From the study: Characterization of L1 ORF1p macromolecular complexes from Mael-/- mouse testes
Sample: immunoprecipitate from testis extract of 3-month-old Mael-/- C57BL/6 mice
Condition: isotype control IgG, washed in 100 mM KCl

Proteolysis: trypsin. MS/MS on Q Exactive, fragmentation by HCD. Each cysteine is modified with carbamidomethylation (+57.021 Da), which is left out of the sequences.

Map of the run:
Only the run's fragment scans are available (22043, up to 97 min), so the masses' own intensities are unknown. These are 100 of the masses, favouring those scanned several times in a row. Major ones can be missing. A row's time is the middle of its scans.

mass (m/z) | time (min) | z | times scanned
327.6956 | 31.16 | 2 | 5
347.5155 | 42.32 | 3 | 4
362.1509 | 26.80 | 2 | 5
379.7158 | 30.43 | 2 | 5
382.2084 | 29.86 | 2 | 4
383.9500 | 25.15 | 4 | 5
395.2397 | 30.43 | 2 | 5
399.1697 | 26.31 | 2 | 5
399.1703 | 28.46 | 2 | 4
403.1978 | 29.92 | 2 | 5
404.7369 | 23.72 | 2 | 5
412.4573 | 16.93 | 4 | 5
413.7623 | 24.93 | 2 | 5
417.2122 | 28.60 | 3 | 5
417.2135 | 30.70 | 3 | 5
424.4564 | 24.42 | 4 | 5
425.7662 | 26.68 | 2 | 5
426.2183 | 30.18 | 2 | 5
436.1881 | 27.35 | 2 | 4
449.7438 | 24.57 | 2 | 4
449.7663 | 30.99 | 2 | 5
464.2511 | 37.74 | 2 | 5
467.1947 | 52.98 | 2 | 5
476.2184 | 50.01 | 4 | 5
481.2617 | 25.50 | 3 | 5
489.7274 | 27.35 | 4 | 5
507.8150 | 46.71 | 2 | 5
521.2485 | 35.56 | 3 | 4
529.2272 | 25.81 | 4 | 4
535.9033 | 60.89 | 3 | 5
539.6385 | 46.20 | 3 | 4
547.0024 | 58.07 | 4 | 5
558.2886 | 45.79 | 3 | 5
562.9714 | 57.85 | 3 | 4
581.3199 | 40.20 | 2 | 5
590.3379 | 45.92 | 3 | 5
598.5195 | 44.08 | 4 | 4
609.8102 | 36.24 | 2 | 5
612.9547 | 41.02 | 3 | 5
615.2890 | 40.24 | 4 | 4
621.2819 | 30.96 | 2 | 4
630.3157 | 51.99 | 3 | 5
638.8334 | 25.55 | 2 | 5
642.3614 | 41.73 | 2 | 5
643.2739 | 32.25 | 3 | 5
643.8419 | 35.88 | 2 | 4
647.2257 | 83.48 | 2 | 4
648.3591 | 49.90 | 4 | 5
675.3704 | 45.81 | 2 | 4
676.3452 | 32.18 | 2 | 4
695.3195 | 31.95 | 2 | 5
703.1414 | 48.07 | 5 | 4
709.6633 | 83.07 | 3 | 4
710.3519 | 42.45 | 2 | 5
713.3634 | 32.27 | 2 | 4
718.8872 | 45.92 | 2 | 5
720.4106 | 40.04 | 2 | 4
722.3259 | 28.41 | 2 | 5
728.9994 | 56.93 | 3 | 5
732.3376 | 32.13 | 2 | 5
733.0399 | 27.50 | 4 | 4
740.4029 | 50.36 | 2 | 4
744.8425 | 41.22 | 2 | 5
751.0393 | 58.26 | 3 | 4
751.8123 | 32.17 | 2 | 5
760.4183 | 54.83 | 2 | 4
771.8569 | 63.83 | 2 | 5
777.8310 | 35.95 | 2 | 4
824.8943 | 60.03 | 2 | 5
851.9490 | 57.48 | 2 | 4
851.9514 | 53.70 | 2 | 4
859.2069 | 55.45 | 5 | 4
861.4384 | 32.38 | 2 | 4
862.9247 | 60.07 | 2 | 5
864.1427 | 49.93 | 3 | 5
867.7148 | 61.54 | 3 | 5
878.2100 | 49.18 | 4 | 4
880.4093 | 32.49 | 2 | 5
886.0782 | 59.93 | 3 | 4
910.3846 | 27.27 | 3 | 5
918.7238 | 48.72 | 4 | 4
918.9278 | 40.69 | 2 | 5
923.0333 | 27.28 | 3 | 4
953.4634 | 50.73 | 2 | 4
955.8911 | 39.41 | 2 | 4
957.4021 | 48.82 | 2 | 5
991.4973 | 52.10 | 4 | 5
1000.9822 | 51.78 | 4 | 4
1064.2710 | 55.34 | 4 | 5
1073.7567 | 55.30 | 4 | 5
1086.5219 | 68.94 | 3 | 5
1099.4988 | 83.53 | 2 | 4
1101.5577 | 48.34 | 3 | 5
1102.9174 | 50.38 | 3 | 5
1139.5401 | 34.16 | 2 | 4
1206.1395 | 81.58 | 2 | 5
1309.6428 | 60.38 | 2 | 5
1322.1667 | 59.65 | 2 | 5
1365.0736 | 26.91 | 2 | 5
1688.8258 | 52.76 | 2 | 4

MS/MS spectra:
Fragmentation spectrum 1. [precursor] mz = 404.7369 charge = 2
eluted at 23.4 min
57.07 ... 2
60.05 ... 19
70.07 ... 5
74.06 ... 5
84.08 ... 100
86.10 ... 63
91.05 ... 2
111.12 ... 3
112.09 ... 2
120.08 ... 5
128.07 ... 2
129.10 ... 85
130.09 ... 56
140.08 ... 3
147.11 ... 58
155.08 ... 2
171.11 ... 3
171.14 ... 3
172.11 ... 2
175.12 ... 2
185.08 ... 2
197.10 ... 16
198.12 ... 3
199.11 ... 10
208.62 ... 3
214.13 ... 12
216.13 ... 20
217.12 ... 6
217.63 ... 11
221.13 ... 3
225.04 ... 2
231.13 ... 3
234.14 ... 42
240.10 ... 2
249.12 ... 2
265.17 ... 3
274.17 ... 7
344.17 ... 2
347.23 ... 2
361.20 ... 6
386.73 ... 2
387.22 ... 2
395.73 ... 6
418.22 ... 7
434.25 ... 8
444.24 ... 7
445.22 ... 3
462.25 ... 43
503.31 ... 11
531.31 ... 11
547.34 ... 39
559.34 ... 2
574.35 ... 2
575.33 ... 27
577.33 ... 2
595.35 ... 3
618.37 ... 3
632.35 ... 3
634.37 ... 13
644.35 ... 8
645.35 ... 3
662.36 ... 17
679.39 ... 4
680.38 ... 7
What it could be:
  GRFTISK | 99%
Peak assignments:
57.07 ... 2 "?"
60.05 ... 19 "Imm-S"
70.07 ... 5 "?"
74.06 ... 5 "Imm-T"
84.08 ... 100 "Imm-K-NH3"
86.10 ... 63 "Imm-L/I"
91.05 ... 2 "?"
111.12 ... 3 "?"
112.09 ... 2 "Imm-R-NH3"
120.08 ... 5 "Imm-F"
128.07 ... 2 "?"
129.10 ... 85 "y(1)-H2O"
130.09 ... 56 "y(1)-NH3"
140.08 ... 3 "?"
147.11 ... 58 "y(1)"
155.08 ... 2 "?"
171.11 ... 3 "?"
171.14 ... 3 "?"
172.11 ... 2 "?"
175.12 ... 2 "?"
185.08 ... 2 "?"
197.10 ... 16 "b(2)-NH3"
198.12 ... 3 "?"
199.11 ... 10 "?"
208.62 ... 3 "?"
214.13 ... 12 "b(2)"
216.13 ... 20 "y(2)-H2O"
217.12 ... 6 "y(2)-NH3"
217.63 ... 11 "?"
221.13 ... 3 "int. FT-CO"
225.04 ... 2 "?"
231.13 ... 3 "?"
234.14 ... 42 "y(2)"
240.10 ... 2 "?"
249.12 ... 2 "int. FT"
265.17 ... 3 "?"
274.17 ... 7 "?"
344.17 ... 2 "b(3)-NH3"
347.23 ... 2 "y(3)"
361.20 ... 6 "b(3)"
386.73 ... 2 "?"
387.22 ... 2 "?"
395.73 ... 6 "parent-H2O 2+"
418.22 ... 7 "?"
434.25 ... 8 "a(4)"
444.24 ... 7 "b(4)-H2O"
445.22 ... 3 "b(4)-NH3"
462.25 ... 43 "b(4)"
503.31 ... 11 "?"
531.31 ... 11 "?"
547.34 ... 39 "a(5)"
559.34 ... 2 "?"
574.35 ... 2 "?"
575.33 ... 27 "b(5)"
577.33 ... 2 "?"
595.35 ... 3 "y(5)"
618.37 ... 3 "?"
632.35 ... 3 "?"
634.37 ... 13 "a(6)"
644.35 ... 8 "b(6)-H2O"
645.35 ... 3 "b(6)-H2O isotope"
662.36 ... 17 "b(6)"
679.39 ... 4 "?"
680.38 ... 7 "?"

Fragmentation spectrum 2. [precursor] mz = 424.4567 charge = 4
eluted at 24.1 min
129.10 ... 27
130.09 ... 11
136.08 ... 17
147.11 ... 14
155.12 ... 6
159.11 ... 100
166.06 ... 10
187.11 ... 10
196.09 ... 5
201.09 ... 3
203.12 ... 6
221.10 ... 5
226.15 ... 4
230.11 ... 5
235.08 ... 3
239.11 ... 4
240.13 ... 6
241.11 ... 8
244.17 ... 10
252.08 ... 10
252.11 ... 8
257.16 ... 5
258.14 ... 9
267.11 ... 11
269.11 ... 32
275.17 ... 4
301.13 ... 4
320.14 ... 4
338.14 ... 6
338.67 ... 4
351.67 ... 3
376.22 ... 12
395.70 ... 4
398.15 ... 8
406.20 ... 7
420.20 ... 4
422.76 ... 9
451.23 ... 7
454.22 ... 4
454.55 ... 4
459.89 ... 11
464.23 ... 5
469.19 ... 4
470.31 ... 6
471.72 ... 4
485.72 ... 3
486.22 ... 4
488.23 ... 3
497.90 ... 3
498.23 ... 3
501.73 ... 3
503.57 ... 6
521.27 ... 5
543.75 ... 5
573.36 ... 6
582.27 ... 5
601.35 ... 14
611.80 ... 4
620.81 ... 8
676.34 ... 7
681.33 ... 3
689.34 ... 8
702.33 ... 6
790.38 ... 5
What it could be:
  SVMHEALHNHYTQK | 99%
Peak assignments:
129.10 ... 27 "y(1)-H2O"
130.09 ... 11 "y(1)-NH3"
136.08 ... 17 "Imm-Y"
147.11 ... 14 "y(1)"
155.12 ... 6 "?"
159.11 ... 100 "a(2)"
166.06 ... 10 "?"
187.11 ... 10 "b(2)"
196.09 ... 5 "?"
201.09 ... 3 "int. EA"
203.12 ... 6 "?"
221.10 ... 5 "?"
226.15 ... 4 "?"
230.11 ... 5 "int. TQ"
235.08 ... 3 "?"
239.11 ... 4 "int. HE-CO"
240.13 ... 6 "?"
241.11 ... 8 "int. MH-CO"
244.17 ... 10 "?"
252.08 ... 10 "?"
252.11 ... 8 "int. HN"
257.16 ... 5 "y(2)-H2O"
258.14 ... 9 "y(2)-NH3"
267.11 ... 11 "int. HE"
269.11 ... 32 "int. MH"
275.17 ... 4 "y(2)"
301.13 ... 4 "int. HY"
320.14 ... 4 "int. HEA-H2O"
338.14 ... 6 "int. HEA"
338.67 ... 4 "y(5) 2+"
351.67 ... 3 "?"
376.22 ... 12 "y(3)"
395.70 ... 4 "y(6) 2+"
398.15 ... 8 "int. MHE"
406.20 ... 7 "?"
420.20 ... 4 "parent-NH3 4+"
422.76 ... 9 "?"
451.23 ... 7 "int. HEAL"
454.22 ... 4 "?"
454.55 ... 4 "?"
459.89 ... 11 "y(11) 3+"
464.23 ... 5 "y(7) 2+"
469.19 ... 4 "int. MHEA"
470.31 ... 6 "?"
471.72 ... 4 "?"
485.72 ... 3 "?"
486.22 ... 4 "?"
488.23 ... 3 "?"
497.90 ... 3 "?"
498.23 ... 3 "?"
501.73 ... 3 "?"
503.57 ... 6 "y(12) 3+"
521.27 ... 5 "y(4)-H2O"
543.75 ... 5 "?"
573.36 ... 6 "?"
582.27 ... 5 "?"
601.35 ... 14 "?"
611.80 ... 4 "y(10)-H2O 2+"
620.81 ... 8 "y(10) 2+"
676.34 ... 7 "y(5)"
681.33 ... 3 "?"
689.34 ... 8 "y(11) 2+"
702.33 ... 6 "?"
790.38 ... 5 "y(6)"

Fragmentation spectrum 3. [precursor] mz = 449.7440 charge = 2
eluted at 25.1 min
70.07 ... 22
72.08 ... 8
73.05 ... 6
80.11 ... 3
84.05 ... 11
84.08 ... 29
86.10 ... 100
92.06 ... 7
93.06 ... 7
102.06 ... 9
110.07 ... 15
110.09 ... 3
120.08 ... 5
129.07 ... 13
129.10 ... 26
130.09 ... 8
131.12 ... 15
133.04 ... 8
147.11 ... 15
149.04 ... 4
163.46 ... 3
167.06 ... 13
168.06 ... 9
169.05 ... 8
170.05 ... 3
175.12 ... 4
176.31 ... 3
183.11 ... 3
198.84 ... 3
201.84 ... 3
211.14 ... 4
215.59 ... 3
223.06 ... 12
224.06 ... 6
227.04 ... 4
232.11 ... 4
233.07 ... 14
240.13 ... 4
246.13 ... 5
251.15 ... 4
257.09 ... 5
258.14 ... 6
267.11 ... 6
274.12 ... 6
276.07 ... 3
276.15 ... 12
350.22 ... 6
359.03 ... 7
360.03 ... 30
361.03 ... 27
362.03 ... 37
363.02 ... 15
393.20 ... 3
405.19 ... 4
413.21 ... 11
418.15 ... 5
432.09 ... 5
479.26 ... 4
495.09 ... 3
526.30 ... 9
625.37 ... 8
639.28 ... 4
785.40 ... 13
What it could be:
  LCVLHEK | 99%
Peak assignments:
70.07 ... 22 "?"
72.08 ... 8 "Imm-V"
73.05 ... 6 "?"
80.11 ... 3 "?"
84.05 ... 11 "Imm-E-H2O"
84.08 ... 29 "Imm-K-NH3"
86.10 ... 100 "Imm-L/I"
92.06 ... 7 "?"
93.06 ... 7 "?"
102.06 ... 9 "Imm-E"
110.07 ... 15 "Imm-H"
110.09 ... 3 "?"
120.08 ... 5 "?"
129.07 ... 13 "?"
129.10 ... 26 "y(1)-H2O"
130.09 ... 8 "y(1)-NH3"
131.12 ... 15 "?"
133.04 ... 8 "Imm-C(cam)"
147.11 ... 15 "y(1)"
149.04 ... 4 "?"
163.46 ... 3 "?"
167.06 ... 13 "?"
168.06 ... 9 "?"
169.05 ... 8 "?"
170.05 ... 3 "?"
175.12 ... 4 "?"
176.31 ... 3 "?"
183.11 ... 3 "?"
198.84 ... 3 "?"
201.84 ... 3 "?"
211.14 ... 4 "?"
215.59 ... 3 "?"
223.06 ... 12 "?"
224.06 ... 6 "?"
227.04 ... 4 "?"
232.11 ... 4 "?"
233.07 ... 14 "?"
240.13 ... 4 "?"
246.13 ... 5 "a(2)"
251.15 ... 4 "?"
257.09 ... 5 "?"
258.14 ... 6 "y(2)-H2O"
267.11 ... 6 "?"
274.12 ... 6 "b(2)"
276.07 ... 3 "?"
276.15 ... 12 "y(2)"
350.22 ... 6 "int. VLH"
359.03 ... 7 "?"
360.03 ... 30 "?"
361.03 ... 27 "?"
362.03 ... 37 "?"
363.02 ... 15 "?"
393.20 ... 3 "y(6) 2+"
405.19 ... 4 "?"
413.21 ... 11 "y(3)"
418.15 ... 5 "?"
432.09 ... 5 "?"
479.26 ... 4 "int. VLHE"
495.09 ... 3 "?"
526.30 ... 9 "y(4)"
625.37 ... 8 "y(5)"
639.28 ... 4 "?"
785.40 ... 13 "y(6)"

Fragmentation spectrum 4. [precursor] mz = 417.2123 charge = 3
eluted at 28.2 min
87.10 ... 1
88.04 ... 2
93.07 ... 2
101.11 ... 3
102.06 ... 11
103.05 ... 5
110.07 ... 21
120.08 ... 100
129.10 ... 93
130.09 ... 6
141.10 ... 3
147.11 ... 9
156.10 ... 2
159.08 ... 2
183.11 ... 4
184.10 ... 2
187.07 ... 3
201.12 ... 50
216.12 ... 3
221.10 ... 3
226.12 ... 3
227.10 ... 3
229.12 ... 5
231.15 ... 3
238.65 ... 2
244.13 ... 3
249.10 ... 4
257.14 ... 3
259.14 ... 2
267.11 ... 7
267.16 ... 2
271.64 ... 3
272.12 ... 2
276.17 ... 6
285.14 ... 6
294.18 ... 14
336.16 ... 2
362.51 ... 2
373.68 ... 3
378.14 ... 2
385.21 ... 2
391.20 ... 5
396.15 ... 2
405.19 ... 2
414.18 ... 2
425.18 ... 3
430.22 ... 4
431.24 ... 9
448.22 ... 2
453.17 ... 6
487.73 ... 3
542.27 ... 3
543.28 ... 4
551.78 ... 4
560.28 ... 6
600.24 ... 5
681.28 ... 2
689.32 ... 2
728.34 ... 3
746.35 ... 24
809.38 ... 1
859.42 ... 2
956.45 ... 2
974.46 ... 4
What it could be:
  FKDLGEEHFK | 99%
Peak assignments:
87.10 ... 1 "?"
88.04 ... 2 "Imm-D"
93.07 ... 2 "?"
101.11 ... 3 "Imm-K"
102.06 ... 11 "Imm-E"
103.05 ... 5 "?"
110.07 ... 21 "Imm-H"
120.08 ... 100 "Imm-F"
129.10 ... 93 "y(1)-H2O"
130.09 ... 6 "y(1)-NH3"
141.10 ... 3 "?"
147.11 ... 9 "y(1)"
156.10 ... 2 "?"
159.08 ... 2 "int. GE-CO"
183.11 ... 4 "?"
184.10 ... 2 "?"
187.07 ... 3 "int. GE"
201.12 ... 50 "int. DL-CO"
216.12 ... 3 "y(3) 2+"
221.10 ... 3 "?"
226.12 ... 3 "?"
227.10 ... 3 "?"
229.12 ... 5 "int. DL"
231.15 ... 3 "?"
238.65 ... 2 "?"
244.13 ... 3 "b(4)-NH3 2+"
249.10 ... 4 "int. EH-H2O"
257.14 ... 3 "int. HF-CO"
259.14 ... 2 "b(2)-NH3"
267.11 ... 7 "int. EH"
267.16 ... 2 "?"
271.64 ... 3 "y(4)-H2O 2+"
272.12 ... 2 "?"
276.17 ... 6 "b(2)"
285.14 ... 6 "int. HF"
294.18 ... 14 "y(2)"
336.16 ... 2 "y(5)-H2O 2+"
362.51 ... 2 "?"
373.68 ... 3 "y(6) 2+"
378.14 ... 2 "int. EEH-H2O"
385.21 ... 2 "?"
391.20 ... 5 "b(3)"
396.15 ... 2 "int. EEH"
405.19 ... 2 "?"
414.18 ... 2 "int. EHF"
425.18 ... 3 "?"
430.22 ... 4 "y(7) 2+"
431.24 ... 9 "y(3)"
448.22 ... 2 "?"
453.17 ... 6 "int. GEEH"
487.73 ... 3 "y(8) 2+"
542.27 ... 3 "y(4)-H2O"
543.28 ... 4 "?"
551.78 ... 4 "y(9) 2+"
560.28 ... 6 "y(4)"
600.24 ... 5 "?"
681.28 ... 2 "?"
689.32 ... 2 "y(5)"
728.34 ... 3 "y(6)-H2O"
746.35 ... 24 "y(6)"
809.38 ... 1 "?"
859.42 ... 2 "y(7)"
956.45 ... 2 "b(8)"
974.46 ... 4 "y(8)"

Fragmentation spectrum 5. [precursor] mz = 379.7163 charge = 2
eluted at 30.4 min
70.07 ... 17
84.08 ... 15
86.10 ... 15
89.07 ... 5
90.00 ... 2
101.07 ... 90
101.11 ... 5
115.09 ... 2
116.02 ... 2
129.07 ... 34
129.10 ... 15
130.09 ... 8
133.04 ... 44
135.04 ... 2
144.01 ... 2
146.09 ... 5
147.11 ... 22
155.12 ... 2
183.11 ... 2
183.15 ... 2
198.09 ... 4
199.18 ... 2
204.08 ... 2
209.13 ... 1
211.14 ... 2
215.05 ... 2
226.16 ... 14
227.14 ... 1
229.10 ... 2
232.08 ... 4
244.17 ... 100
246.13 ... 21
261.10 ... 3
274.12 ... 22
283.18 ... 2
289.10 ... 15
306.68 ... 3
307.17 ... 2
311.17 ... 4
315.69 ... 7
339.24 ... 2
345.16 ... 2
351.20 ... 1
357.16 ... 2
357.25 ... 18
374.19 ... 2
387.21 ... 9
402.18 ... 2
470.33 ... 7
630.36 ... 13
What it could be:
  GACLLPK | 99%
Peak assignments:
70.07 ... 17 "Imm-P"
84.08 ... 15 "Imm-K-NH3"
86.10 ... 15 "Imm-L/I"
89.07 ... 5 "?"
90.00 ... 2 "?"
101.07 ... 90 "a(2)"
101.11 ... 5 "Imm-K"
115.09 ... 2 "?"
116.02 ... 2 "?"
129.07 ... 34 "b(2)"
129.10 ... 15 "y(1)-H2O"
130.09 ... 8 "y(1)-NH3"
133.04 ... 44 "Imm-C(cam)"
135.04 ... 2 "?"
144.01 ... 2 "?"
146.09 ... 5 "?"
147.11 ... 22 "y(1)"
155.12 ... 2 "?"
183.11 ... 2 "?"
183.15 ... 2 "int. LP-CO"
198.09 ... 4 "?"
199.18 ... 2 "?"
204.08 ... 2 "int. AC-CO"
209.13 ... 1 "?"
211.14 ... 2 "int. LP"
215.05 ... 2 "?"
226.16 ... 14 "y(2)-H2O"
227.14 ... 1 "y(2)-NH3"
229.10 ... 2 "?"
232.08 ... 4 "int. AC"
244.17 ... 100 "y(2)"
246.13 ... 21 "int. CL-CO"
261.10 ... 3 "a(3)"
274.12 ... 22 "int. CL"
283.18 ... 2 "?"
289.10 ... 15 "b(3)"
306.68 ... 3 "?"
307.17 ... 2 "y(5)-NH3 2+"
311.17 ... 4 "?"
315.69 ... 7 "y(5) 2+"
339.24 ... 2 "y(3)-H2O"
345.16 ... 2 "int. ACL"
351.20 ... 1 "y(6) 2+"
357.16 ... 2 "?"
357.25 ... 18 "y(3)"
374.19 ... 2 "a(4)"
387.21 ... 9 "int. CLL"
402.18 ... 2 "b(4)"
470.33 ... 7 "y(4)"
630.36 ... 13 "y(5)"

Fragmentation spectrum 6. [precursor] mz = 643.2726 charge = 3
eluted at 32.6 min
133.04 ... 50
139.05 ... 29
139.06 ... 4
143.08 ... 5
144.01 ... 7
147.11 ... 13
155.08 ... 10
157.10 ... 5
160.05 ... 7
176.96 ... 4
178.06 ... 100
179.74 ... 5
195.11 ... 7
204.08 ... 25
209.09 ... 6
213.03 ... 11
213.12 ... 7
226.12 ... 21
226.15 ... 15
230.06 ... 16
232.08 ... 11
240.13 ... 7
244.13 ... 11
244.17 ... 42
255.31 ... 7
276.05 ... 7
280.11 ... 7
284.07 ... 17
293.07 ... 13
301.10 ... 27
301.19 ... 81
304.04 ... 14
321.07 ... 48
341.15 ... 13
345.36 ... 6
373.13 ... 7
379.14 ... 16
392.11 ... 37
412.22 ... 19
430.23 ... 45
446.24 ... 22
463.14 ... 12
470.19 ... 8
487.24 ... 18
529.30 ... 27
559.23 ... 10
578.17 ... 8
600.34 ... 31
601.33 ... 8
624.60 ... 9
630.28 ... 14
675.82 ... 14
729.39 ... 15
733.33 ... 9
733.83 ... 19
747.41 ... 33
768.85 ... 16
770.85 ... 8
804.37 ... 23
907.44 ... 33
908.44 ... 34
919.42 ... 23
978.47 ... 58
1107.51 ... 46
What it could be:
  CCAADDKEACFAVEGPK | 99%
Peak assignments:
133.04 ... 50 "a(1)"
139.05 ... 29 "?"
139.06 ... 4 "?"
143.08 ... 5 "int. AA"
144.01 ... 7 "?"
147.11 ... 13 "y(1)"
155.08 ... 10 "int. GP"
157.10 ... 5 "?"
160.05 ... 7 "?"
176.96 ... 4 "?"
178.06 ... 100 "?"
179.74 ... 5 "?"
195.11 ... 7 "?"
204.08 ... 25 "int. CA-CO"
209.09 ... 6 "?"
213.03 ... 11 "?"
213.12 ... 7 "?"
226.12 ... 21 "?"
226.15 ... 15 "y(2)-H2O"
230.06 ... 16 "?"
232.08 ... 11 "int. CA"
240.13 ... 7 "?"
244.13 ... 11 "int. DK"
244.17 ... 42 "y(2)"
255.31 ... 7 "?"
276.05 ... 7 "?"
280.11 ... 7 "?"
284.07 ... 17 "?"
293.07 ... 13 "a(2)"
301.10 ... 27 "?"
301.19 ... 81 "y(3)"
304.04 ... 14 "?"
321.07 ... 48 "b(2)"
341.15 ... 13 "?"
345.36 ... 6 "?"
373.13 ... 7 "int. AADD"
379.14 ... 16 "int. ACF"
392.11 ... 37 "b(3)"
412.22 ... 19 "y(4)-H2O"
430.23 ... 45 "y(4)"
446.24 ... 22 "?"
463.14 ... 12 "b(4)"
470.19 ... 8 "?"
487.24 ... 18 "?"
529.30 ... 27 "y(5)"
559.23 ... 10 "?"
578.17 ... 8 "b(5)"
600.34 ... 31 "y(6)"
601.33 ... 8 "y(6) isotope"
624.60 ... 9 "?"
630.28 ... 14 "?"
675.82 ... 14 "y(12) 2+"
729.39 ... 15 "y(7)-H2O"
733.33 ... 9 "y(13) 2+"
733.83 ... 19 "?"
747.41 ... 33 "y(7)"
768.85 ... 16 "y(14) 2+"
770.85 ... 8 "?"
804.37 ... 23 "y(15) 2+"
907.44 ... 33 "y(8)"
908.44 ... 34 "y(8) isotope"
919.42 ... 23 "?"
978.47 ... 58 "y(9)"
1107.51 ... 46 "y(10)"

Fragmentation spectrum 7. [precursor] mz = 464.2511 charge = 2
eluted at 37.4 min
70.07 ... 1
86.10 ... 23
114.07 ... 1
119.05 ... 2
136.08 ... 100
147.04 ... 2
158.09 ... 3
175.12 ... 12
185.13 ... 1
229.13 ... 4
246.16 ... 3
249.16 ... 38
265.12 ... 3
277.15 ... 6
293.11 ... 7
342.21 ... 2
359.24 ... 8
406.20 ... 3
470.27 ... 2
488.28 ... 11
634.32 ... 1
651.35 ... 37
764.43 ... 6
What it could be:
  YLYEIAR | 99%
Peak assignments:
70.07 ... 1 "?"
86.10 ... 23 "Imm-L/I"
114.07 ... 1 "?"
119.05 ... 2 "?"
136.08 ... 100 "Imm-Y"
147.04 ... 2 "?"
158.09 ... 3 "y(1)-NH3"
175.12 ... 12 "y(1)"
185.13 ... 1 "int. IA"
229.13 ... 4 "y(2)-NH3"
246.16 ... 3 "y(2)"
249.16 ... 38 "a(2)"
265.12 ... 3 "int. YE-CO"
277.15 ... 6 "b(2)"
293.11 ... 7 "int. YE"
342.21 ... 2 "y(3)-NH3"
359.24 ... 8 "y(3)"
406.20 ... 3 "int. LYE"
470.27 ... 2 "y(4)-H2O"
488.28 ... 11 "y(4)"
634.32 ... 1 "y(5)-NH3"
651.35 ... 37 "y(5)"
764.43 ... 6 "y(6)"

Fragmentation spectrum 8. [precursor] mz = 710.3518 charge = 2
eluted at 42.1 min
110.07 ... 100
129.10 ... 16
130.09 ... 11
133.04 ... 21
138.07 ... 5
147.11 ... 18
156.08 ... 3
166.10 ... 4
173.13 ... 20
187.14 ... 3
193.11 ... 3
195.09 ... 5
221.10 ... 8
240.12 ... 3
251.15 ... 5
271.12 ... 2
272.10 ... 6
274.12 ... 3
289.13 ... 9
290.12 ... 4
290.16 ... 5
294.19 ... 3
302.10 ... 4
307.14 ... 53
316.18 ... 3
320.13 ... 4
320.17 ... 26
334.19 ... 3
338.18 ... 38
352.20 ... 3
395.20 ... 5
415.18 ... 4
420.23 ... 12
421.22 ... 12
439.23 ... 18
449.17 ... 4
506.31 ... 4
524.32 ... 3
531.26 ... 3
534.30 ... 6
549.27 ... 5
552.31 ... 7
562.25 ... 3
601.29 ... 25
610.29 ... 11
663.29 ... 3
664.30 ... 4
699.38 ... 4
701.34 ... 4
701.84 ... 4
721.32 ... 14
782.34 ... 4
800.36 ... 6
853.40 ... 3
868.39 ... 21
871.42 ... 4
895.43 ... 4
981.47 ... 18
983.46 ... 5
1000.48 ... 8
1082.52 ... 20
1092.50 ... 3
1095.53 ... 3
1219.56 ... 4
What it could be:
  SLHTLFGDELCK | 99%
Peak assignments:
110.07 ... 100 "Imm-H"
129.10 ... 16 "y(1)-H2O"
130.09 ... 11 "y(1)-NH3"
133.04 ... 21 "Imm-C(cam)"
138.07 ... 5 "?"
147.11 ... 18 "y(1)"
156.08 ... 3 "?"
166.10 ... 4 "?"
173.13 ... 20 "a(2)"
187.14 ... 3 "?"
193.11 ... 3 "?"
195.09 ... 5 "?"
221.10 ... 8 "?"
240.12 ... 3 "?"
251.15 ... 5 "int. LH"
271.12 ... 2 "?"
272.10 ... 6 "?"
274.12 ... 3 "int. LC"
289.13 ... 9 "y(2)-H2O"
290.12 ... 4 "y(2)-NH3"
290.16 ... 5 "?"
294.19 ... 3 "?"
302.10 ... 4 "int. GDE"
307.14 ... 53 "y(2)"
316.18 ... 3 "?"
320.13 ... 4 "int. FGD"
320.17 ... 26 "b(3)-H2O"
334.19 ... 3 "int. LHT-H2O"
338.18 ... 38 "b(3)"
352.20 ... 3 "int. LHT"
395.20 ... 5 "?"
415.18 ... 4 "int. GDEL"
420.23 ... 12 "y(3)"
421.22 ... 12 "b(4)-H2O"
439.23 ... 18 "b(4)"
449.17 ... 4 "int. FGDE"
506.31 ... 4 "?"
524.32 ... 3 "a(5)"
531.26 ... 3 "y(4)-H2O"
534.30 ... 6 "b(5)-H2O"
549.27 ... 5 "y(4)"
552.31 ... 7 "b(5)"
562.25 ... 3 "?"
601.29 ... 25 "y(10)-H2O 2+"
610.29 ... 11 "y(10) 2+"
663.29 ... 3 "?"
664.30 ... 4 "y(5)"
699.38 ... 4 "b(6)"
701.34 ... 4 "parent-H2O 2+"
701.84 ... 4 "parent-NH3 2+"
721.32 ... 14 "y(6)"
782.34 ... 4 "?"
800.36 ... 6 "?"
853.40 ... 3 "?"
868.39 ... 21 "y(7)"
871.42 ... 4 "?"
895.43 ... 4 "?"
981.47 ... 18 "y(8)"
983.46 ... 5 "?"
1000.48 ... 8 "b(9)"
1082.52 ... 20 "y(9)"
1092.50 ... 3 "?"
1095.53 ... 3 "?"
1219.56 ... 4 "?"

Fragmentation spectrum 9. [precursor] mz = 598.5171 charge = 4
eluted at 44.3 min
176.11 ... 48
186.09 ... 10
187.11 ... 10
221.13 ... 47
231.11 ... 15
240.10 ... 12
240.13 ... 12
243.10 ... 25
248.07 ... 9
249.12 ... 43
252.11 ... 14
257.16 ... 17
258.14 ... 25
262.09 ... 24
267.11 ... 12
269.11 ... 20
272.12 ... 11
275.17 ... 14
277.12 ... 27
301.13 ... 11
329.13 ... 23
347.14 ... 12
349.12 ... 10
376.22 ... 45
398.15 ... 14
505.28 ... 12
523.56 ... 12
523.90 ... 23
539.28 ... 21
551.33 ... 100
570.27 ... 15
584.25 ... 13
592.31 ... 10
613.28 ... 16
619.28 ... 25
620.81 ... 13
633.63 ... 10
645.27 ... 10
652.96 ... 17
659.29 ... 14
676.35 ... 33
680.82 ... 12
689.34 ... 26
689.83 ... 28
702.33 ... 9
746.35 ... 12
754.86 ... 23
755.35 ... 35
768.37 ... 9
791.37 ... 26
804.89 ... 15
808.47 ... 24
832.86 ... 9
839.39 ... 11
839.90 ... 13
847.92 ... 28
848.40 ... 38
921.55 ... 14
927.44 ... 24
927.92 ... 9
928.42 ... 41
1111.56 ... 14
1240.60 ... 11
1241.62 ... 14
Relative to scan 2, this peptide measures about 696.24 Da heavier. Shared peaks include that scan's y(2), y(3) and y(5).
What it could be:
  GDVFTCSVM[Oxidation]HEALHN[Deamidated]HYTQK | 75%
  GDVFTCSVM[Oxidation]HEALHNHYTQK selected as M+1 | 5%
  none of these | 20%
The extra dalton could be deamidation or an isotope peak.
Peak assignments, taking the likeliest candidate:
176.11 ... 48 "?"
186.09 ... 10 "?"
187.11 ... 10 "?"
221.13 ... 47 "?"
231.11 ... 15 "?"
240.10 ... 12 "?"
240.13 ... 12 "?"
243.10 ... 25 "?"
248.07 ... 9 "?"
249.12 ... 43 "?"
252.11 ... 14 "?"
257.16 ... 17 "y(2)-H2O"
258.14 ... 25 "y(2)-NH3"
262.09 ... 24 "?"
267.11 ... 12 "?"
269.11 ... 20 "?"
272.12 ... 11 "b(3)"
275.17 ... 14 "y(2)"
277.12 ... 27 "?"
301.13 ... 11 "?"
329.13 ... 23 "int. CSV-H2O"
347.14 ... 12 "int. CSV"
349.12 ... 10 "int. TCS"
376.22 ... 45 "y(3)"
398.15 ... 14 "?"
505.28 ... 12 "?"
523.56 ... 12 "?"
523.90 ... 23 "?"
539.28 ... 21 "y(4)"
551.33 ... 100 "?"
570.27 ... 15 "?"
584.25 ... 13 "?"
592.31 ... 10 "?"
613.28 ... 16 "?"
619.28 ... 25 "?"
620.81 ... 13 "?"
633.63 ... 10 "?"
645.27 ... 10 "?"
652.96 ... 17 "?"
659.29 ... 14 "?"
676.35 ... 33 "y(5)"
680.82 ... 12 "y(11)-H2O 2+"
689.34 ... 26 "?"
689.83 ... 28 "y(11) 2+"
702.33 ... 9 "?"
746.35 ... 12 "?"
754.86 ... 23 "?"
755.35 ... 35 "?"
768.37 ... 9 "?"
791.37 ... 26 "y(6)"
804.89 ... 15 "?"
808.47 ... 24 "?"
832.86 ... 9 "?"
839.39 ... 11 "?"
839.90 ... 13 "?"
847.92 ... 28 "?"
848.40 ... 38 "?"
921.55 ... 14 "?"
927.44 ... 24 "?"
927.92 ... 9 "?"
928.42 ... 41 "y(7)"
1111.56 ... 14 "?"
1240.60 ... 11 "?"
1241.62 ... 14 "?"

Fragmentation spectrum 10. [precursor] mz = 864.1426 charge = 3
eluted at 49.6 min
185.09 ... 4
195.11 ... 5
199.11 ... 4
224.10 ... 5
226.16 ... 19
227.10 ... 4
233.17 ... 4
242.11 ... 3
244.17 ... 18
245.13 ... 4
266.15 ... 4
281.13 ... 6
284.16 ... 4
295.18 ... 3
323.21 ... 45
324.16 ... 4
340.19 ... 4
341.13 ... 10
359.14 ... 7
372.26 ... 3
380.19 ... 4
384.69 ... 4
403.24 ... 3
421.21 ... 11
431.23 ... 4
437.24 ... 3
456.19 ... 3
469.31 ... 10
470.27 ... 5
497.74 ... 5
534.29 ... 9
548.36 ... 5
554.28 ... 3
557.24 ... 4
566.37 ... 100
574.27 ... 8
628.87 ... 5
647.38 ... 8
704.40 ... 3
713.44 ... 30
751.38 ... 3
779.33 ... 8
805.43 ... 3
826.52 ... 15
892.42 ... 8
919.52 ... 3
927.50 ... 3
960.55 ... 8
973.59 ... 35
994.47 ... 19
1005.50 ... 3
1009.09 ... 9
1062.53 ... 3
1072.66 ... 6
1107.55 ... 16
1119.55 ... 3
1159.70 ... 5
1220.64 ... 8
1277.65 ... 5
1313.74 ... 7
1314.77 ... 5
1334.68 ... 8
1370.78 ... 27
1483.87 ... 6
What it could be:
  SKPTCPPPELLGGPSVFIFPPKPK | 99%
Peak assignments:
185.09 ... 4 "int. PS"
195.11 ... 5 "int. PP"
199.11 ... 4 "b(2)-NH3"
224.10 ... 5 "int. GPS-H2O"
226.16 ... 19 "y(2)-H2O"
227.10 ... 4 "int. PE"
233.17 ... 4 "?"
242.11 ... 3 "int. GPS"
244.17 ... 18 "y(2)"
245.13 ... 4 "int. FP"
266.15 ... 4 "int. PSV-H2O"
281.13 ... 6 "?"
284.16 ... 4 "int. PSV"
295.18 ... 3 "b(3)-H2O"
323.21 ... 45 "int. PPK"
324.16 ... 4 "int. PPE"
340.19 ... 4 "int. PEL"
341.13 ... 10 "int. PTC-H2O"
359.14 ... 7 "int. PTC"
372.26 ... 3 "y(3)"
380.19 ... 4 "?"
384.69 ... 4 "b(7) 2+"
403.24 ... 3 "?"
421.21 ... 11 "int. PPPE"
431.23 ... 4 "int. PSVF"
437.24 ... 3 "int. PPEL"
456.19 ... 3 "int. PTCP"
469.31 ... 10 "y(4)"
470.27 ... 5 "int. FPPK"
497.74 ... 5 "b(9) 2+"
534.29 ... 9 "int. PPPEL"
548.36 ... 5 "?"
554.28 ... 3 "b(10) 2+"
557.24 ... 4 "b(5)-NH3"
566.37 ... 100 "y(5)"
574.27 ... 8 "b(5)"
628.87 ... 5 "y(11) 2+"
647.38 ... 8 "int. PPPELL"
704.40 ... 3 "?"
713.44 ... 30 "y(6)"
751.38 ... 3 "b(15)-NH3 2+"
779.33 ... 8 "?"
805.43 ... 3 "?"
826.52 ... 15 "y(7)"
892.42 ... 8 "?"
919.52 ... 3 "?"
927.50 ... 3 "?"
960.55 ... 8 "y(18) 2+"
973.59 ... 35 "y(8)"
994.47 ... 19 "b(9)"
1005.50 ... 3 "?"
1009.09 ... 9 "y(19) 2+"
1062.53 ... 3 "?"
1072.66 ... 6 "y(9)"
1107.55 ... 16 "b(10)"
1119.55 ... 3 "?"
1159.70 ... 5 "y(10)"
1220.64 ... 8 "b(11)"
1277.65 ... 5 "b(12)"
1313.74 ... 7 "?"
1314.77 ... 5 "?"
1334.68 ... 8 "b(13)"
1370.78 ... 27 "y(13)"
1483.87 ... 6 "y(14)"

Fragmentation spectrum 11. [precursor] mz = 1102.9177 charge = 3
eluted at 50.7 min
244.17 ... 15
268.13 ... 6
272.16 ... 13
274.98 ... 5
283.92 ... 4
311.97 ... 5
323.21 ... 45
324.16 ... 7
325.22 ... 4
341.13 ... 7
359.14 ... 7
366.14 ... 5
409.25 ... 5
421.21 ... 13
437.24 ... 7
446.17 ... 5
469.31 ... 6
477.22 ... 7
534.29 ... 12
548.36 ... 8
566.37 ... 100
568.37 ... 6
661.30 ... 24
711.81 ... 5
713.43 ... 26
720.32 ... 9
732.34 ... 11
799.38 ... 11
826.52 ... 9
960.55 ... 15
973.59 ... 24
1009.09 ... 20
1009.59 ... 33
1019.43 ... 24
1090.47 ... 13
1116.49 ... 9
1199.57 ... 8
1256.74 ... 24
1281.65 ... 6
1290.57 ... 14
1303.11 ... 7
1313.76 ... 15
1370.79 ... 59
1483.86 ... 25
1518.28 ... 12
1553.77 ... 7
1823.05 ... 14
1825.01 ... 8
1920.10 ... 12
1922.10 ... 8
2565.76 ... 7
Relative to scan 10, this peptide measures about 716.33 Da heavier. Recurring here: that scan's y(5), y(6), y(7), y(8), y(13), y(14), y(18) 2+ and y(19) 2+. Shifted by that mass: that scan's b(5) to 1290.57 (b(12) here).
What it could be:
  TVAPSTCSKPTCPPPELLGGPSVFIFPPKPK | 99%
Peak assignments:
244.17 ... 15 "y(2)"
268.13 ... 6 "?"
272.16 ... 13 "b(3)"
274.98 ... 5 "?"
283.92 ... 4 "?"
311.97 ... 5 "?"
323.21 ... 45 "int. PPK"
324.16 ... 7 "int. PPE"
325.22 ... 4 "?"
341.13 ... 7 "int. PTC-H2O"
359.14 ... 7 "int. PTC"
366.14 ... 5 "?"
409.25 ... 5 "?"
421.21 ... 13 "int. PPPE"
437.24 ... 7 "int. PPEL"
446.17 ... 5 "int. PSTC"
469.31 ... 6 "y(4)"
477.22 ... 7 "int. TCSK"
534.29 ... 12 "int. PPPEL"
548.36 ... 8 "?"
566.37 ... 100 "y(5)"
568.37 ... 6 "?"
661.30 ... 24 "int. PSTCSK"
711.81 ... 5 "?"
713.43 ... 26 "y(6)"
720.32 ... 9 "?"
732.34 ... 11 "?"
799.38 ... 11 "?"
826.52 ... 9 "y(7)"
960.55 ... 15 "y(18) 2+"
973.59 ... 24 "y(8)"
1009.09 ... 20 "y(19) 2+"
1009.59 ... 33 "y(19) 2+ isotope"
1019.43 ... 24 "?"
1090.47 ... 13 "?"
1116.49 ... 9 "?"
1199.57 ... 8 "?"
1256.74 ... 24 "y(11)"
1281.65 ... 6 "?"
1290.57 ... 14 "b(12)"
1303.11 ... 7 "?"
1313.76 ... 15 "y(12)"
1370.79 ... 59 "y(13)"
1483.86 ... 25 "y(14)"
1518.28 ... 12 "y(28) 2+"
1553.77 ... 7 "?"
1823.05 ... 14 "y(17)"
1825.01 ... 8 "?"
1920.10 ... 12 "y(18)"
1922.10 ... 8 "?"
2565.76 ... 7 "?"

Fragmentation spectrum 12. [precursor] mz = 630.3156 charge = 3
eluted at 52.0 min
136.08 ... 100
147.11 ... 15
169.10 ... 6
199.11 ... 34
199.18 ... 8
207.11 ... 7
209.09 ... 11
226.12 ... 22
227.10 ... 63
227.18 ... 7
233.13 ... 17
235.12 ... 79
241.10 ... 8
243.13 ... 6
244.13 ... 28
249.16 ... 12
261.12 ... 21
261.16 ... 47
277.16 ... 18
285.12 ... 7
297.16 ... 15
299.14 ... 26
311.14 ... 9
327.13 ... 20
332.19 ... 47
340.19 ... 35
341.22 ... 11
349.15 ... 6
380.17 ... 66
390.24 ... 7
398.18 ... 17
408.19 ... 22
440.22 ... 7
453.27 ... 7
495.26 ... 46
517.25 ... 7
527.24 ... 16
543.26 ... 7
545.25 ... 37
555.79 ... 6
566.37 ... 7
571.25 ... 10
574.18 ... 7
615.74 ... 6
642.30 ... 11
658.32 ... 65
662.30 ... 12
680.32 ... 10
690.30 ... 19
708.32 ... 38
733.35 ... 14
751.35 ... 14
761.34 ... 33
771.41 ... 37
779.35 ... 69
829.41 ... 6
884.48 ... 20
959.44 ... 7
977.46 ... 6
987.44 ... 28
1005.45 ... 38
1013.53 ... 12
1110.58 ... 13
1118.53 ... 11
What it could be:
  HPYFYAPELLYYANK | 99%
Peak assignments:
136.08 ... 100 "Imm-Y"
147.11 ... 15 "y(1)"
169.10 ... 6 "int. AP"
199.11 ... 34 "int. PE-CO"
199.18 ... 8 "int. LL-CO"
207.11 ... 7 "?"
209.09 ... 11 "int. PE-H2O"
226.12 ... 22 "?"
227.10 ... 63 "int. PE"
227.18 ... 7 "int. LL"
233.13 ... 17 "int. PY-CO"
235.12 ... 79 "b(2)"
241.10 ... 8 "?"
243.13 ... 6 "int. EL"
244.13 ... 28 "y(2)-NH3"
249.16 ... 12 "int. LY-CO"
261.12 ... 21 "int. PY"
261.16 ... 47 "y(2)"
277.16 ... 18 "int. LY"
285.12 ... 7 "?"
297.16 ... 15 "?"
299.14 ... 26 "int. YY-CO"
311.14 ... 9 "int. YF"
327.13 ... 20 "int. YY"
332.19 ... 47 "y(3)"
340.19 ... 35 "int. PEL"
341.22 ... 11 "?"
349.15 ... 6 "int. YAN"
380.17 ... 66 "b(3)-H2O"
390.24 ... 7 "int. LLY"
398.18 ... 17 "b(3)"
408.19 ... 22 "int. PYF"
440.22 ... 7 "int. LYY"
453.27 ... 7 "int. PELL"
495.26 ... 46 "y(4)"
517.25 ... 7 "a(4)"
527.24 ... 16 "b(4)-H2O"
543.26 ... 7 "?"
545.25 ... 37 "b(4)"
555.79 ... 6 "y(9) 2+"
566.37 ... 7 "?"
571.25 ... 10 "int. PYFY"
574.18 ... 7 "?"
615.74 ... 6 "?"
642.30 ... 11 "int. PYFYA"
658.32 ... 65 "y(5)"
662.30 ... 12 "?"
680.32 ... 10 "a(5)"
690.30 ... 19 "b(5)-H2O"
708.32 ... 38 "b(5)"
733.35 ... 14 "?"
751.35 ... 14 "a(6)"
761.34 ... 33 "b(6)-H2O"
771.41 ... 37 "y(6)"
779.35 ... 69 "b(6)"
829.41 ... 6 "?"
884.48 ... 20 "y(7)"
959.44 ... 7 "?"
977.46 ... 6 "a(8)"
987.44 ... 28 "b(8)-H2O"
1005.45 ... 38 "b(8)"
1013.53 ... 12 "y(8)"
1110.58 ... 13 "y(9)"
1118.53 ... 11 "b(9)"

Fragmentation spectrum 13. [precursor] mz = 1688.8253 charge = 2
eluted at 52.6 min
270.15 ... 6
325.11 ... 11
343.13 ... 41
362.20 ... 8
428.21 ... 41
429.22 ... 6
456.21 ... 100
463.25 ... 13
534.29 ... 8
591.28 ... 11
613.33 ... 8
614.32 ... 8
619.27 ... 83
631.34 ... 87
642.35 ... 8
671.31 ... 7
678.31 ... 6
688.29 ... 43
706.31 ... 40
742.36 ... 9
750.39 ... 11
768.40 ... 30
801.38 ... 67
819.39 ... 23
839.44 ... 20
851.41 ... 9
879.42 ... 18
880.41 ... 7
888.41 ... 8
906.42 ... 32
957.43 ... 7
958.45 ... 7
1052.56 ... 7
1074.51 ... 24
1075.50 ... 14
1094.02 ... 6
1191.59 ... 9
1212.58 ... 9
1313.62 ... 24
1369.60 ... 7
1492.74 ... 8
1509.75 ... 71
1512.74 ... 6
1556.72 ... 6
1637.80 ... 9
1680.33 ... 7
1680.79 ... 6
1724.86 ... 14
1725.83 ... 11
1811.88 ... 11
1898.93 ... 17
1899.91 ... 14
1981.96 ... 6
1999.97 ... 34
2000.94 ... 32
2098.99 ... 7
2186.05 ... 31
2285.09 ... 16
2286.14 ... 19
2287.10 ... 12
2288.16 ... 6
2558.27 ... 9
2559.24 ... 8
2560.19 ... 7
What it could be:
  [Gln->pyro-Glu]-QSSGLYSLSSVVSVTSSSQPVTCNVAHPATNTK | 99%
Peak assignments:
270.15 ... 6 "int. PAT"
325.11 ... 11 "b(4)-H2O"
343.13 ... 41 "b(4)"
362.20 ... 8 "y(3)"
428.21 ... 41 "a(5)"
429.22 ... 6 "a(5) isotope"
456.21 ... 100 "b(5)"
463.25 ... 13 "y(4)"
534.29 ... 8 "y(5)"
591.28 ... 11 "a(6)"
613.33 ... 8 "y(6)-H2O"
614.32 ... 8 "y(6)-NH3"
619.27 ... 83 "b(6)"
631.34 ... 87 "y(6)"
642.35 ... 8 "?"
671.31 ... 7 "int. PVTCNV"
678.31 ... 6 "a(7)"
688.29 ... 43 "b(7)-H2O"
706.31 ... 40 "b(7)"
742.36 ... 9 "?"
750.39 ... 11 "y(7)-H2O"
768.40 ... 30 "y(7)"
801.38 ... 67 "b(8)-H2O"
819.39 ... 23 "b(8)"
839.44 ... 20 "y(8)"
851.41 ... 9 "?"
879.42 ... 18 "?"
880.41 ... 7 "?"
888.41 ... 8 "b(9)-H2O"
906.42 ... 32 "b(9)"
957.43 ... 7 "?"
958.45 ... 7 "?"
1052.56 ... 7 "y(10)"
1074.51 ... 24 "b(11)-H2O"
1075.50 ... 14 "b(11)-NH3"
1094.02 ... 6 "?"
1191.59 ... 9 "b(12)"
1212.58 ... 9 "y(11)"
1313.62 ... 24 "y(12)"
1369.60 ... 7 "?"
1492.74 ... 8 "y(14)-NH3"
1509.75 ... 71 "y(14)"
1512.74 ... 6 "?"
1556.72 ... 6 "b(31)-NH3 2+"
1637.80 ... 9 "y(15)"
1680.33 ... 7 "parent-NH3 2+"
1680.79 ... 6 "?"
1724.86 ... 14 "y(16)"
1725.83 ... 11 "?"
1811.88 ... 11 "y(17)"
1898.93 ... 17 "y(18)"
1899.91 ... 14 "y(18) isotope"
1981.96 ... 6 "y(19)-H2O"
1999.97 ... 34 "y(19)"
2000.94 ... 32 "y(19) isotope"
2098.99 ... 7 "y(20)"
2186.05 ... 31 "y(21)"
2285.09 ... 16 "y(22)"
2286.14 ... 19 "?"
2287.10 ... 12 "?"
2288.16 ... 6 "?"
2558.27 ... 9 "y(25)"
2559.24 ... 8 "y(25) isotope"
2560.19 ... 7 "?"

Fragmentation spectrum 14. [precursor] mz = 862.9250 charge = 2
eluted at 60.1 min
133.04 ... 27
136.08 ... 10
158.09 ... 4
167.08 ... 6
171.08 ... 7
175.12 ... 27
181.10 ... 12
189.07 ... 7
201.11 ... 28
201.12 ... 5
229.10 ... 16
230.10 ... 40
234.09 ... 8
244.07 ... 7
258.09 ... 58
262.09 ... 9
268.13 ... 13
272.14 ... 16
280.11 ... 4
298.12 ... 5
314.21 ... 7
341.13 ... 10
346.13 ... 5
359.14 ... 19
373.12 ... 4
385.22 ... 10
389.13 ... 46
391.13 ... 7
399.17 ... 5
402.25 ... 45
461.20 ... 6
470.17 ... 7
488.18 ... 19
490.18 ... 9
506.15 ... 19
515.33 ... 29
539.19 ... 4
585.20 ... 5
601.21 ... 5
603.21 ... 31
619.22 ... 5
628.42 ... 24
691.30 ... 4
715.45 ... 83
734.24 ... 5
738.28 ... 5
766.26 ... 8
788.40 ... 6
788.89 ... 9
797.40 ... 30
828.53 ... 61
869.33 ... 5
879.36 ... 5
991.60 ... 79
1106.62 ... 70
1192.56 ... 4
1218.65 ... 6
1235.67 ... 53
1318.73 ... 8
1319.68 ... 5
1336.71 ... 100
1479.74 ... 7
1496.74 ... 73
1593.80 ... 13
What it could be:
  MPCTEDYLSLILNR | 99%
Peak assignments:
133.04 ... 27 "Imm-C(cam)"
136.08 ... 10 "Imm-Y"
158.09 ... 4 "y(1)-NH3"
167.08 ... 6 "?"
171.08 ... 7 "?"
175.12 ... 27 "y(1)"
181.10 ... 12 "?"
189.07 ... 7 "?"
201.11 ... 28 "a(2)"
201.12 ... 5 "int. LS"
229.10 ... 16 "b(2)"
230.10 ... 40 "int. PC-CO"
234.09 ... 8 "int. CT-CO"
244.07 ... 7 "int. CT-H2O"
258.09 ... 58 "int. PC"
262.09 ... 9 "int. CT"
268.13 ... 13 "?"
272.14 ... 16 "y(2)-NH3"
280.11 ... 4 "?"
298.12 ... 5 "?"
314.21 ... 7 "int. LSL"
341.13 ... 10 "int. PCT-H2O"
346.13 ... 5 "int. TED"
359.14 ... 19 "int. PCT"
373.12 ... 4 "int. CTE-H2O"
385.22 ... 10 "y(3)-NH3"
389.13 ... 46 "b(3)"
391.13 ... 7 "int. CTE"
399.17 ... 5 "?"
402.25 ... 45 "y(3)"
461.20 ... 6 "?"
470.17 ... 7 "?"
488.18 ... 19 "int. PCTE"
490.18 ... 9 "b(4)"
506.15 ... 19 "int. CTED"
515.33 ... 29 "y(4)"
539.19 ... 4 "?"
585.20 ... 5 "?"
601.21 ... 5 "b(5)-H2O"
603.21 ... 31 "int. PCTED"
619.22 ... 5 "b(5)"
628.42 ... 24 "y(5)"
691.30 ... 4 "?"
715.45 ... 83 "y(6)"
734.24 ... 5 "b(6)"
738.28 ... 5 "?"
766.26 ... 8 "int. PCTEDY"
788.40 ... 6 "y(13)-H2O 2+"
788.89 ... 9 "y(13)-NH3 2+"
797.40 ... 30 "y(13) 2+"
828.53 ... 61 "y(7)"
869.33 ... 5 "?"
879.36 ... 5 "?"
991.60 ... 79 "y(8)"
1106.62 ... 70 "y(9)"
1192.56 ... 4 "?"
1218.65 ... 6 "y(10)-NH3"
1235.67 ... 53 "y(10)"
1318.73 ... 8 "?"
1319.68 ... 5 "y(11)-NH3"
1336.71 ... 100 "y(11)"
1479.74 ... 7 "?"
1496.74 ... 73 "y(12)"
1593.80 ... 13 "y(13)"

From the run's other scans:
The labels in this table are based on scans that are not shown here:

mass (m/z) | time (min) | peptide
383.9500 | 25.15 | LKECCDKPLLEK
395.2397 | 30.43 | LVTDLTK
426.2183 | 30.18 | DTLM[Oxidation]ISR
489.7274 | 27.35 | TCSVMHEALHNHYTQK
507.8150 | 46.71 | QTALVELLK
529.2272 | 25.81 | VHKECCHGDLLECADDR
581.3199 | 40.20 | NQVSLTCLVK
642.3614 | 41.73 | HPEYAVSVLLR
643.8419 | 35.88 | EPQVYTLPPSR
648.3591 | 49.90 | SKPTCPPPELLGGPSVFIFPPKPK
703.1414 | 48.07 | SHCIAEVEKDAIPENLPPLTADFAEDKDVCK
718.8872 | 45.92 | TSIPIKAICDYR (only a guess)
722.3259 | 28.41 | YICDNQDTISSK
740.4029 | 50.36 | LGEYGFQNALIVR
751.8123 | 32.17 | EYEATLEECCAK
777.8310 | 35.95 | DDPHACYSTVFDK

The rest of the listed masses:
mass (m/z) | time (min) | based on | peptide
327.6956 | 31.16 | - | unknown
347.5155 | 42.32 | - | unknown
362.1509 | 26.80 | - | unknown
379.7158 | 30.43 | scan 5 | GACLLPK
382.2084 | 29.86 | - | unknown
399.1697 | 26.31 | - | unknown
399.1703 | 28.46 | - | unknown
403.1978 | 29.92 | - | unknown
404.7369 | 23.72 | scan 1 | GRFTISK
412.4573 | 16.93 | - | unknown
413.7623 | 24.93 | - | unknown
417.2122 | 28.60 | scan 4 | FKDLGEEHFK
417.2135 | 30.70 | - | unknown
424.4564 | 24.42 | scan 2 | SVMHEALHNHYTQK
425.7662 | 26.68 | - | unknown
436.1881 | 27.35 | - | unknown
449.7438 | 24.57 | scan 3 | LCVLHEK
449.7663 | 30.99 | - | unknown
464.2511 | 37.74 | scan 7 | YLYEIAR
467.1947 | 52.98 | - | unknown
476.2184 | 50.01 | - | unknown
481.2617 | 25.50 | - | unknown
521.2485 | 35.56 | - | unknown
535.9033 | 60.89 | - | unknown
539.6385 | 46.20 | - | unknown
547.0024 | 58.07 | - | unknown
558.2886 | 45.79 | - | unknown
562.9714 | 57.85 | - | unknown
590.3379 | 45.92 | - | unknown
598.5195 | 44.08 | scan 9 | GDVFTCSVM[Oxidation]HEALHN[Deamidated]HYTQK (uncertain)
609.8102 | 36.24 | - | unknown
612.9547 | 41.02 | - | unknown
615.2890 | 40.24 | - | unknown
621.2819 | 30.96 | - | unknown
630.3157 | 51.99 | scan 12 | HPYFYAPELLYYANK
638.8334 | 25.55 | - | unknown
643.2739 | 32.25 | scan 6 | CCAADDKEACFAVEGPK
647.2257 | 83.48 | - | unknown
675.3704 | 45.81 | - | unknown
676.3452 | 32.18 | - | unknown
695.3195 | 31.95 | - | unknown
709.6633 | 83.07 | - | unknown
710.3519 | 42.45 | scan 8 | SLHTLFGDELCK
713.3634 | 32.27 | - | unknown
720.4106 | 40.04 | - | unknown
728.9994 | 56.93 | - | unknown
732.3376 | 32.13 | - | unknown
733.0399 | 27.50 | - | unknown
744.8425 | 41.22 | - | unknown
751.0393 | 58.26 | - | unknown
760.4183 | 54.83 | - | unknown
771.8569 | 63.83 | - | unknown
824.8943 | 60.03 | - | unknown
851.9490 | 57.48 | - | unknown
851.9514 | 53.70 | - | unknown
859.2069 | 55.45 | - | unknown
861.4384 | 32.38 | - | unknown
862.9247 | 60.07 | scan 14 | MPCTEDYLSLILNR
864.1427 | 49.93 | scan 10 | SKPTCPPPELLGGPSVFIFPPKPK
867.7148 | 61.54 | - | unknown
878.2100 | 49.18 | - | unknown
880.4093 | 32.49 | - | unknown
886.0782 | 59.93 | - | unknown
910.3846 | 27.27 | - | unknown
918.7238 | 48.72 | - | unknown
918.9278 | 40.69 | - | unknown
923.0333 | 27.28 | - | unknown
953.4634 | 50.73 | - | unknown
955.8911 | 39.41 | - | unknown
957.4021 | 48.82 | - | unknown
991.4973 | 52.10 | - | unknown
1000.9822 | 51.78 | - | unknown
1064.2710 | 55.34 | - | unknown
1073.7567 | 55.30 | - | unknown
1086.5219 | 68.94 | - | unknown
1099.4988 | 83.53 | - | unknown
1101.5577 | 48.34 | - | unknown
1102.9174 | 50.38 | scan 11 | TVAPSTCSKPTCPPPELLGGPSVFIFPPKPK
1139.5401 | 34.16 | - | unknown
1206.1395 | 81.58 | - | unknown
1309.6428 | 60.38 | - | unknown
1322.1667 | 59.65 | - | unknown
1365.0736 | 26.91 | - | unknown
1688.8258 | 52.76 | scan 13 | [Gln->pyro-Glu]-QSSGLYSLSSVVSVTSSSQPVTCNVAHPATNTK